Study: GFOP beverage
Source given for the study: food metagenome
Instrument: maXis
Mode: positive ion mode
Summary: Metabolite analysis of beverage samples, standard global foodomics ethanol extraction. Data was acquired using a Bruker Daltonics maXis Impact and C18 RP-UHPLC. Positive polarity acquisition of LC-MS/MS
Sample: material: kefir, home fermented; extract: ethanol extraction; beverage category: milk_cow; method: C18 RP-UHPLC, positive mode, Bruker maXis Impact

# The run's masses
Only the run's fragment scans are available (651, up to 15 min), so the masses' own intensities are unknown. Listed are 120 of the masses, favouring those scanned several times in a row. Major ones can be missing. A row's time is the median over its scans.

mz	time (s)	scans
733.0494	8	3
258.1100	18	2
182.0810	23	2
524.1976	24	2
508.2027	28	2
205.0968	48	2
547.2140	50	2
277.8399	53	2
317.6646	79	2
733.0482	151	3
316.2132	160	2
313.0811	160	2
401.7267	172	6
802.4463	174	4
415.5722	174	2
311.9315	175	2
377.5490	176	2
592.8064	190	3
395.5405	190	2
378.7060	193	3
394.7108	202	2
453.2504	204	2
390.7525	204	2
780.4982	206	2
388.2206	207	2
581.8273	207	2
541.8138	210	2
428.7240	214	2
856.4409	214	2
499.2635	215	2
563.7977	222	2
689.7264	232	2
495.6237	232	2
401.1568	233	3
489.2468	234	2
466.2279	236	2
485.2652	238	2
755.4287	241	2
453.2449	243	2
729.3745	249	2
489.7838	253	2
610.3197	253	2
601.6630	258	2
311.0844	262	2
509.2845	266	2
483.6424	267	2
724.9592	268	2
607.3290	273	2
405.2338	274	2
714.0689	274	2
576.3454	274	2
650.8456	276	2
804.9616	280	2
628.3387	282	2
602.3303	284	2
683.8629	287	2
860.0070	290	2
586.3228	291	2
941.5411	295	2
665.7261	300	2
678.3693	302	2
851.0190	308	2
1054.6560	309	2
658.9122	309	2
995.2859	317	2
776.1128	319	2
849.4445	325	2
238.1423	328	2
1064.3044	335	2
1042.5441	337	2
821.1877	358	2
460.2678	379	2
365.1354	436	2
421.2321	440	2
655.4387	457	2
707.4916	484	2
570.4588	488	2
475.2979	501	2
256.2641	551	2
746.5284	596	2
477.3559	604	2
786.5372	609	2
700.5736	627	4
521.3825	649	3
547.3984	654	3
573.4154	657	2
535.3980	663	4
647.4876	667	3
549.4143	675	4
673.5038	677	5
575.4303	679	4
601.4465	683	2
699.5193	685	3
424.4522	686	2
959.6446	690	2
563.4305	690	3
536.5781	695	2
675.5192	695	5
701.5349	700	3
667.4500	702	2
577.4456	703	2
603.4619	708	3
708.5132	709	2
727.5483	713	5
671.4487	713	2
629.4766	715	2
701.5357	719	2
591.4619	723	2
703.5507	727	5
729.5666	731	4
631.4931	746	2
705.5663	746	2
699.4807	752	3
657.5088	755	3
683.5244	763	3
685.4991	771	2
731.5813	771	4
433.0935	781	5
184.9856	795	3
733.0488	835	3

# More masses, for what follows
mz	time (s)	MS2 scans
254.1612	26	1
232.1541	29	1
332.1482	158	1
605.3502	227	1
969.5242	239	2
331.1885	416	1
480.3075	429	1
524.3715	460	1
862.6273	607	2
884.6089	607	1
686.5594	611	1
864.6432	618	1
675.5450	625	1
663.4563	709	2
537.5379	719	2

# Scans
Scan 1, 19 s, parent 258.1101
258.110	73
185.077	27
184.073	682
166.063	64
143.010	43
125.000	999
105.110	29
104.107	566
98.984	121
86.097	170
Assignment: Glycero-3-phosphocholine, C8H20NO6P, [M+H]+, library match (level 2). SMILES C[N+](C)(C)CCOP(=O)([O-])OCC(O)CO.
Annotated peaks:
- 86.097: C5H12N+
- 98.984: H4O4P+
- 104.107: C5H14NO+ choline
- 125.000: C2H6O4P+
- 166.063: C5H13NO3P+ (*P(=O)([O-])OCC[N+](C)(C)C)
- 184.073: C5H15NO4P+ phosphocholine head group
- 258.110: C8H21NO6P+ (precursor)

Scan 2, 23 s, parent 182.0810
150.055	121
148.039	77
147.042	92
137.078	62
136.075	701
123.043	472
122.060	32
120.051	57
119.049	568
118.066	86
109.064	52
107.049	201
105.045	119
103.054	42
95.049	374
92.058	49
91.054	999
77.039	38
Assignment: Tyrosine, C9H11NO3, [M+H]+, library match (level 2). SMILES NC(Cc1ccc(O)cc1)C(=O)O.
Annotated peaks:
- 77.039: C6H5+ phenyl
- 91.054: C7H7+ benzyl/tropylium
- 95.049: C6H7O+ (*c1ccc(O)cc1)
- 103.054: C8H7+ loss of CH5NO3
- 107.049: C7H7O+ hydroxybenzyl
- 109.064: C7H9O+ (*Cc1ccc(O)cc1)
- 118.066: C8H8N+ loss of CH2O2 + H2O
- 119.049: C8H7O+ loss of CH5NO2
- 123.043: C7H7O2+ loss of C2H5NO
- 136.075: C8H10NO+ tyrosine immonium
- 147.042: C9H7O2+ loss of H2O + NH3

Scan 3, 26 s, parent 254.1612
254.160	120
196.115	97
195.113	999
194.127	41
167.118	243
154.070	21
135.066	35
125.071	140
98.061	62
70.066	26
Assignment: Tentatively Verpacamide A, NC(N)=NCCCC1NC(=O)C2CCCN2C1=O or a related isomer (C11H19N5O2, [M+H]+).
Annotated peaks:
- 98.061: C5H8NO+
- 125.071: C6H9N2O+
- 167.118: C9H15N2O+ loss of C2H5N3O
- 194.127: C10H16N3O+ loss of CH4N2O
- 195.113: C10H15N2O2+ loss of CH5N3
- 254.160: C11H20N5O2+ (precursor)

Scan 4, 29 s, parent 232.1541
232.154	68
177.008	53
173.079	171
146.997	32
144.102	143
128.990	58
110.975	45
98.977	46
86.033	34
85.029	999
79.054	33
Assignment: acylcarnitine; CAR 4:0; C11H21NO4; [M+H]+.
Annotated peaks:
- 85.029: C4H5O2+
- 144.102: C7H14NO2+ loss of C4H8O2
- 173.079: C8H13O4+ loss of C3H9N
- 232.154: C11H22NO4+ (precursor)

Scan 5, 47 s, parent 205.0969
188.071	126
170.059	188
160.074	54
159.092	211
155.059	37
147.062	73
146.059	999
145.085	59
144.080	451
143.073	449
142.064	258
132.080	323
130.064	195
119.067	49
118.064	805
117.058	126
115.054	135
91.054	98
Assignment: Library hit: Tryptophan; C11H12N2O2; [M+H]+; NC(Cc1c[nH]c2ccccc12)C(=O)O.
Annotated peaks:
- 91.054: C7H7+
- 115.054: C9H7+ loss of C2H6N2O2
- 118.064: C8H8N+ (*c1c[nH]c2ccccc12)
- 130.064: C9H8N+ indolylmethyl (quinolinium)
- 132.080: C9H10N+ (*Cc1c[nH]c2ccccc12)
- 142.064: C10H8N+ loss of CH5NO2
- 144.080: C10H10N+ loss of CH3NO2
- 146.059: C9H8NO+ loss of C2H5NO
- 159.092: C10H11N2+ tryptophan immonium
- 170.059: C11H8NO+ loss of H2O + NH3
- 188.071: C11H10NO2+ loss of NH3

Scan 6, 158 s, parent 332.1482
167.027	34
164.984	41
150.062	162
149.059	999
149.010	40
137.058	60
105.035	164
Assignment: [M+NH4]+ of C18H18O5; probably Diethylene glycol dibenzoate, O=C(OCCOCCOC(=O)c1ccccc1)c1ccccc1 or a near isomer.
Structure candidates for C18H18O5 [M+NH4]+, most likely first:
- Diethylene glycol dibenzoate, O=C(OCCOCCOC(=O)c1ccccc1)c1ccccc1: 0.49
- something else: 0.51
Annotated peaks:
- 105.035: C7H5O+
- 149.059: C9H9O2+

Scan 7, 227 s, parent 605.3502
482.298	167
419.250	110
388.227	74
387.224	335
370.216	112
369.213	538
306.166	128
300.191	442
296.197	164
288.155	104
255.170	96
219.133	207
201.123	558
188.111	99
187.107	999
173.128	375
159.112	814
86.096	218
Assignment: Tentatively CC(C)CC(NC(=O)C(CO)NC(=O)C(CC(C)C)NC(=O)C(NC(=O)C(N)CO)C(C)C)C(=O)NC(CO)C(=O)O or a related isomer (C26H48N6O10, [M+H]+).
Structure candidates for C26H48N6O10 [M+H]+, most likely first:
- CC(C)CC(NC(=O)C(CO)NC(=O)C(CC(C)C)NC(=O)C(NC(=O)C(N)CO)C(C)C)C(=O)NC(CO)C(=O)O: 0.18
- something else: 0.82
Annotated peaks:
- 86.096: C5H12N+
- 159.112: C7H15N2O2+
- 173.128: C8H17N2O2+
- 187.107: C8H15N2O3+
- 201.123: C9H17N2O3+
- 255.170: C13H23N2O3+
- 288.155: C12H22N3O5+
- 296.197: C15H26N3O3+
- 300.191: C14H26N3O4+
- 306.166: C12H24N3O6+

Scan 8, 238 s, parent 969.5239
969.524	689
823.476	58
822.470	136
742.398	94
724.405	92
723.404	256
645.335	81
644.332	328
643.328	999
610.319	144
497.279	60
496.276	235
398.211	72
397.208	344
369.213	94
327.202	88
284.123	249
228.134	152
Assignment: Tentatively CCC(C)C(NC(=O)C(CCC(=O)O)NC(=O)CNC(=O)C1CCCN1C(=O)C(NC(=O)C(CC(N)=O)NC(=O)C(N)CC(C)C)C(C)C)C(=O)NC(C(=O)NC(CCC(=O)O)C(=O)O)C(C)C or a related isomer (C43H72N10O15, [M+H]+).
Annotated peaks:
- 228.134: C10H18N3O3+
- 969.524: C43H73N10O15+ (precursor)

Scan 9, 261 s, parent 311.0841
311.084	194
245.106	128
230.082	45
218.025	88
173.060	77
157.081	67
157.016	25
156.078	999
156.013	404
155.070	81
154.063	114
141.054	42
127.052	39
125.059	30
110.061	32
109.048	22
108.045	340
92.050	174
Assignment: [M+H]+ of C12H14N4O4S, probably Sulfadimethoxine, COc1cc(NS(=O)(=O)c2ccc(N)cc2)nc(OC)n1.
Structure candidates for C12H14N4O4S [M+H]+, most likely first:
- Sulfadimethoxine, COc1cc(NS(=O)(=O)c2ccc(N)cc2)nc(OC)n1: 0.79
- sulphamoprine, COc1cc(OC)nc(NS(=O)(=O)c2ccc(N)cc2)n1: 0.09
- Sulfadoxine, COc1ncnc(NS(=O)(=O)c2ccc(N)cc2)c1OC: 0.05
- something else: 0.07
Annotated peaks:
- 92.050: C6H6N+ (*c1ccc(N)cc1)
- 108.045: C6H6NO+
- 141.054: C7H9O3+
- 155.070: C8H11O3+
- 311.084: C12H15N4O4S+ (precursor)

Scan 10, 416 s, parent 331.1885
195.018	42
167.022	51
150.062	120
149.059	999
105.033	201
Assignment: [M+Na]+ of C18H28O4; best candidate, uncertain: 2-(2-heptoxyethoxy)ethyl benzoate, CCCCCCCOCCOCCOC(=O)c1ccccc1.
Structure candidates for C18H28O4 [M+Na]+, most likely first:
- 2-(2-heptoxyethoxy)ethyl benzoate, CCCCCCCOCCOCCOC(=O)c1ccccc1: 0.57
- something else: 0.43
Annotated peaks:
- 105.033: C7H5O+
- 149.059: C9H9O2+

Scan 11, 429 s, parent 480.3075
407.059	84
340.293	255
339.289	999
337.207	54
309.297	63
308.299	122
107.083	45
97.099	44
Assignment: LPE 18:1, C23H46NO7P, [M+H]+; lysophosphatidylethanolamine by its class-specific fragments.
Annotated peaks:
- 339.289: C21H39O3+

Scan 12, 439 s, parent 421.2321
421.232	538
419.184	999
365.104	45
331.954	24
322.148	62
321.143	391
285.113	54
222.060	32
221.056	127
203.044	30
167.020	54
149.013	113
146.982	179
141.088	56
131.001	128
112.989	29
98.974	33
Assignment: [M+Na]+ of C18H39O7P, probably Tri(butoxyethyl)phosphate, CCCCOCCOP(=O)(OCCOCCCC)OCCOCCCC.

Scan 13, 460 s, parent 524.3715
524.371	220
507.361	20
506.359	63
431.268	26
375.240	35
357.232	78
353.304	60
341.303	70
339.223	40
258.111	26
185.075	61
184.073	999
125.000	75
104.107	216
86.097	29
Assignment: [M+H]+ of LPC 18:0, C26H54NO7P (rule-based lipid annotation).
Annotated peaks:
- 104.107: C5H14NO+
- 125.000: C2H6O4P+
- 184.073: C5H15NO4P+
- 341.303: C21H41O3+
- 353.304: C22H41O3+
- 506.359: C26H53NO6P+ loss of H2O
- 524.371: C26H55NO7P+ (precursor)

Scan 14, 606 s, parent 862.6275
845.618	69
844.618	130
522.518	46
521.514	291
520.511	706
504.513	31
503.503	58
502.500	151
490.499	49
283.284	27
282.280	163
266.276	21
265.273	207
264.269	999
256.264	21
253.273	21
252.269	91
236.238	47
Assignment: Hex2Cer 18:1;O2/16:0, C46H87NO13, [M+H]+ (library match).
Annotated peaks:
- 252.269: C17H34N+
- 256.264: C16H34NO+
- 264.269: C18H34N+
- 282.280: C18H36NO+
- 490.499: C33H64NO+
- 502.500: C34H64NO+
- 504.513: C34H66NO+
- 520.511: C34H66NO2+
- 844.618: C46H86NO12+ loss of H2O

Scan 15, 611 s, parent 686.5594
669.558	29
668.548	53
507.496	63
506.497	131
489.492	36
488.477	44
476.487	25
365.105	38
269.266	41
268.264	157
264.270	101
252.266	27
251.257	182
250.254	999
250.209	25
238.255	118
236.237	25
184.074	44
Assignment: Tentatively the lipid HexCer 33:1;O2 (C39H75NO8, [M+H]+).
Annotated peaks:
- 238.255: C16H32N+
- 250.254: C17H32N+
- 264.270: C18H34N+
- 268.264: C17H34NO+
- 506.497: C33H64NO2+
- 507.496: C37H63+
- 668.548: C39H74NO7+ loss of H2O

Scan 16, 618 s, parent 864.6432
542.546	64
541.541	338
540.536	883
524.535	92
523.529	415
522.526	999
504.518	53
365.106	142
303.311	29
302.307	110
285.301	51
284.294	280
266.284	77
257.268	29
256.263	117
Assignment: Tentatively the lipid Hex2Cer 34:0;O2 (C46H89NO13, [M+H]+). This scan alone may not settle the call.
Annotated peaks:
- 256.263: C16H34NO+
- 266.284: C18H36N+
- 284.294: C18H38NO+
- 302.307: C18H40NO2+
- 365.106: C14H21O11+
- 522.526: C34H68NO2+
- 540.536: C34H70NO3+

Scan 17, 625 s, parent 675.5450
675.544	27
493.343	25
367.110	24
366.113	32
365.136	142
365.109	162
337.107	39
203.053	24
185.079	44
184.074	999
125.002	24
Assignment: Lipid: SM 32:1;O2 (C37H75N2O6P, [M+H]+).

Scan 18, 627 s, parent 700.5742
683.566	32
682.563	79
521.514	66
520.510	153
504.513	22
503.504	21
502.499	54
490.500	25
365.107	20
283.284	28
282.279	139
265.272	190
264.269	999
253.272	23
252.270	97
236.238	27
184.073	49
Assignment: Fragments are those of a hexosylceramide. Mass fits HexCer 18:1;O2/16:0, C40H77NO8, as [M+H]+. Double-bond positions are not determined.
Annotated peaks:
- 252.270: C17H34N+
- 264.269: C18H34N+
- 282.279: C18H36NO+
- 502.499: C34H64NO+
- 520.510: C34H66NO2+
- 682.563: C40H76NO7+ loss of H2O

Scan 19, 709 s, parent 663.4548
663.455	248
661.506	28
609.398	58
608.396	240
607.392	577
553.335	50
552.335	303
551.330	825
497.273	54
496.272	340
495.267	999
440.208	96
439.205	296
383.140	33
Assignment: Level 2: Tris(2,4-di-tert-butylphenyl)phosphate | C42H63O4P | [M+H]+ | CC(C)(C)c1ccc(OP(=O)(Oc2ccc(C(C)(C)C)cc2C(C)(C)C)Oc2ccc(C(C)(C)C)cc2C(C)(C)C)c(C(C)(C)C)c1.
Annotated peaks:
- 383.140: C22H24O4P+
- 439.205: C26H32O4P+
- 495.267: C30H40O4P+
- 551.330: C34H48O4P+
- 607.392: C38H56O4P+ loss of C4H8
- 663.455: C42H64O4P+ (precursor)

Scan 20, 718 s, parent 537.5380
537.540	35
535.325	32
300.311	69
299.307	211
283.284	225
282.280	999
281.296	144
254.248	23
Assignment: Tentatively N-[2-(hexadecanoylamino)ethyl]hexadecanamide, CCCCCCCCCCCCCCCC(=O)NCCNC(=O)CCCCCCCCCCCCCCC or a related isomer (C34H68N2O2, [M+H]+). Likely class: Fatty Acyls.
Annotated peaks:
- 281.296: C18H37N2+
- 282.280: C18H36NO+
- 299.307: C18H39N2O+
- 537.540: C34H69N2O2+ (precursor)

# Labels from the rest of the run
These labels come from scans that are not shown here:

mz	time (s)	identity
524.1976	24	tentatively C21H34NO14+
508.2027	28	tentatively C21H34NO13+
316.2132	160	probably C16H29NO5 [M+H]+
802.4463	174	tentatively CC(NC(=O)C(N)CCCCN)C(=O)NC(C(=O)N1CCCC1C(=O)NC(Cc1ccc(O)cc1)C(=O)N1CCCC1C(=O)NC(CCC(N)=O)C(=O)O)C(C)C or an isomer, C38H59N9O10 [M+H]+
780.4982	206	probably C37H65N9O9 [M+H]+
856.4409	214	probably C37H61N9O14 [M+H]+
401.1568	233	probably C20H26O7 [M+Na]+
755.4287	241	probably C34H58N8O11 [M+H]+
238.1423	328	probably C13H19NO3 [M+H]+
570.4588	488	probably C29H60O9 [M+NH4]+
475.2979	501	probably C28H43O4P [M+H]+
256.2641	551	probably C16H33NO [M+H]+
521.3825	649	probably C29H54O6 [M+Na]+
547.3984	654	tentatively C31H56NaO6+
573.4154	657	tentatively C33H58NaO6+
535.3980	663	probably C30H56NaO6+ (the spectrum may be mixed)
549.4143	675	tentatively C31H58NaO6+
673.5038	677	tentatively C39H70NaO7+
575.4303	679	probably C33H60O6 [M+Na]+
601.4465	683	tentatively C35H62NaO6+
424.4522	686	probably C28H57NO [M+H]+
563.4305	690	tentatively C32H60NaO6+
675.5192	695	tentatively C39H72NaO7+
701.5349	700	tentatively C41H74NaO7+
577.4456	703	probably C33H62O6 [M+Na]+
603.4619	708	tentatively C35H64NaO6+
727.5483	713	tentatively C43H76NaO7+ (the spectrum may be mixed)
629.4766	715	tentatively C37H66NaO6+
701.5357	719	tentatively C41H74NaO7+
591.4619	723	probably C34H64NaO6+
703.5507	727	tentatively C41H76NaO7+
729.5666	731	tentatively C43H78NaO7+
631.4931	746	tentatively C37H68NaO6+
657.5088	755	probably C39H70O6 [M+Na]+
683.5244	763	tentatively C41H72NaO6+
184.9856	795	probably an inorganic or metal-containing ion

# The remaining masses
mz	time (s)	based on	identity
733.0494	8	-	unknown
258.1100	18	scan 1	putatively Glycero-3-phosphocholine, C8H20NO6P [M+H]+
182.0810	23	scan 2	putatively Tyrosine, C9H11NO3 [M+H]+
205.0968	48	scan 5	putatively Tryptophan, C11H12N2O2 [M+H]+
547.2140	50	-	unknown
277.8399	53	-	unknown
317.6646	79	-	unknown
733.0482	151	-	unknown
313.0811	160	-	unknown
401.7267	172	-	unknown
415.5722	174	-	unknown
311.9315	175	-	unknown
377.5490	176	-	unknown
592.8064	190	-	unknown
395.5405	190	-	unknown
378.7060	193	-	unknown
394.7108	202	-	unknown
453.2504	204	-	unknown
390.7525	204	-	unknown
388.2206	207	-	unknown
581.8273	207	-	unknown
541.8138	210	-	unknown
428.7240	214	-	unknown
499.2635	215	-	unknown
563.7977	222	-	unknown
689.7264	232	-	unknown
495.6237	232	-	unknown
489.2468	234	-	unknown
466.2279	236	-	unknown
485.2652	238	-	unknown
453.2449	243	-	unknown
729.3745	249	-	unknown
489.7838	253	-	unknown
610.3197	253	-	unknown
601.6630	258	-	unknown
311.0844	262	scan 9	likely Sulfadimethoxine, C12H14N4O4S [M+H]+, often an added standard
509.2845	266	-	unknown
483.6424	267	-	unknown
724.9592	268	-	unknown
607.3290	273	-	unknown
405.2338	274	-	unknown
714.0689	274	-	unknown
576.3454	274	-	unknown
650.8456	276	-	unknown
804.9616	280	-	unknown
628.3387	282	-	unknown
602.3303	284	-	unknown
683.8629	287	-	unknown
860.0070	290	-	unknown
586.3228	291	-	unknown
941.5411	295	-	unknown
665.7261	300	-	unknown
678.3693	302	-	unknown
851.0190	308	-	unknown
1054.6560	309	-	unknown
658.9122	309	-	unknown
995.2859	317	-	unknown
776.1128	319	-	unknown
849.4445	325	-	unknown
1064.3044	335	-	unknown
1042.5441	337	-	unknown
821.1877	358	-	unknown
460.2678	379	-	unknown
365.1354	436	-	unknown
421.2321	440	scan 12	likely Tri(butoxyethyl)phosphate, C18H39O7P [M+Na]+, usually a lab contaminant
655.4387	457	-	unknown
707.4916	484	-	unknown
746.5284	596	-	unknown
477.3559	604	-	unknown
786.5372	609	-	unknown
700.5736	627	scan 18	HexCer 18:1;O2/16:0, C40H77NO8 [M+H]+
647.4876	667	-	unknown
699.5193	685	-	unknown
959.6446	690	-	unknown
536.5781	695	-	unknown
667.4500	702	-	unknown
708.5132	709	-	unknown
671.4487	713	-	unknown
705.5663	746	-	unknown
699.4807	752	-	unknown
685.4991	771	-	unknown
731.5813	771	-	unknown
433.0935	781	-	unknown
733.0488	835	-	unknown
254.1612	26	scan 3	tentatively Verpacamide A or an isomer, C11H19N5O2 [M+H]+
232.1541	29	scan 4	CAR 4:0, C11H21NO4 [M+H]+
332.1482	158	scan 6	likely Diethylene glycol dibenzoate or an isomer, C18H18O5 [M+NH4]+, usually a lab contaminant
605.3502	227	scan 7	tentatively CC(C)CC(NC(=O)C(CO)NC(=O)C(CC(C)C)NC(=O)C(NC(=O)C(N)CO)C(C)C)C(=O)NC(CO)C(=O)O or an isomer, C26H48N6O10 [M+H]+
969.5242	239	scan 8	tentatively CCC(C)C(NC(=O)C(CCC(=O)O)NC(=O)CNC(=O)C1CCCN1C(=O)C(NC(=O)C(CC(N)=O)NC(=O)C(N)CC(C)C)C(C)C)C(=O)NC(C(=O)NC(CCC(=O)O)C(=O)O)C(C)C or an isomer, C43H72N10O15 [M+H]+
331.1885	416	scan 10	tentatively 2-(2-heptoxyethoxy)ethyl benzoate, C18H28O4 [M+Na]+, usually a lab contaminant
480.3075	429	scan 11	LPE 18:1, C23H46NO7P [M+H]+
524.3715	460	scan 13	LPC 18:0, C26H54NO7P [M+H]+
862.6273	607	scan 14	putatively Hex2Cer 18:1;O2/16:0, C46H87NO13 [M+H]+
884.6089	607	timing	probably [M+Na]+ of the molecule that gives 862.6273 (putatively Hex2Cer 18:1;O2/16:0)
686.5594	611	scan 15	tentatively HexCer 33:1;O2, C39H75NO8 [M+H]+
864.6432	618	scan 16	tentatively Hex2Cer 34:0;O2, C46H89NO13 [M+H]+
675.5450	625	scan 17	SM 32:1;O2, C37H75N2O6P [M+H]+
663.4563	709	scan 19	putatively Tris(2,4-di-tert-butylphenyl)phosphate, C42H63O4P [M+H]+, usually a lab contaminant
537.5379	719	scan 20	tentatively N-[2-(hexadecanoylamino)ethyl]hexadecanamide or an isomer, C34H68N2O2 [M+H]+, usually a lab contaminant

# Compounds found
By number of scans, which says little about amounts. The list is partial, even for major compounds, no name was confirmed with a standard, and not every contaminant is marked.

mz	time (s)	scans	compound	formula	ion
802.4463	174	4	tentatively CC(NC(=O)C(N)CCCCN)C(=O)NC(C(=O)N1CCCC1C(=O)NC(Cc1ccc(O)cc1)C(=O)N1CCCC1C(=O)NC(CCC(N)=O)C(=O)O)C(C)C or an isomer	C38H59N9O10	[M+H]+
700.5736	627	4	HexCer 18:1;O2/16:0	C40H77NO8	[M+H]+
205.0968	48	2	putatively Tryptophan	C11H12N2O2	[M+H]+
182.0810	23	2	putatively Tyrosine	C9H11NO3	[M+H]+
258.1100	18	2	putatively Glycero-3-phosphocholine	C8H20NO6P	[M+H]+
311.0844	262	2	likely Sulfadimethoxine, often an added standard	C12H14N4O4S	[M+H]+
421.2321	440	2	likely Tri(butoxyethyl)phosphate, usually a lab contaminant	C18H39O7P	[M+Na]+
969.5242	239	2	tentatively CCC(C)C(NC(=O)C(CCC(=O)O)NC(=O)CNC(=O)C1CCCN1C(=O)C(NC(=O)C(CC(N)=O)NC(=O)C(N)CC(C)C)C(C)C)C(=O)NC(C(=O)NC(CCC(=O)O)C(=O)O)C(C)C or an isomer	C43H72N10O15	[M+H]+
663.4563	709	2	putatively Tris(2,4-di-tert-butylphenyl)phosphate, usually a lab contaminant	C42H63O4P	[M+H]+
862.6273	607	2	putatively Hex2Cer 18:1;O2/16:0	C46H87NO13	[M+H]+
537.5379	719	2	tentatively N-[2-(hexadecanoylamino)ethyl]hexadecanamide or an isomer, usually a lab contaminant	C34H68N2O2	[M+H]+
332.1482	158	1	likely Diethylene glycol dibenzoate or an isomer, usually a lab contaminant	C18H18O5	[M+NH4]+
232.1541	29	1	CAR 4:0	C11H21NO4	[M+H]+
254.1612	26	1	tentatively Verpacamide A or an isomer	C11H19N5O2	[M+H]+
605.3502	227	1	tentatively CC(C)CC(NC(=O)C(CO)NC(=O)C(CC(C)C)NC(=O)C(NC(=O)C(N)CO)C(C)C)C(=O)NC(CO)C(=O)O or an isomer	C26H48N6O10	[M+H]+
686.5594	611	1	tentatively HexCer 33:1;O2	C39H75NO8	[M+H]+
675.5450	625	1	SM 32:1;O2	C37H75N2O6P	[M+H]+
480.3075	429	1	LPE 18:1	C23H46NO7P	[M+H]+
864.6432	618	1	tentatively Hex2Cer 34:0;O2	C46H89NO13	[M+H]+
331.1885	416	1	tentatively 2-(2-heptoxyethoxy)ethyl benzoate, usually a lab contaminant	C18H28O4	[M+Na]+
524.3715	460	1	LPC 18:0	C26H54NO7P	[M+H]+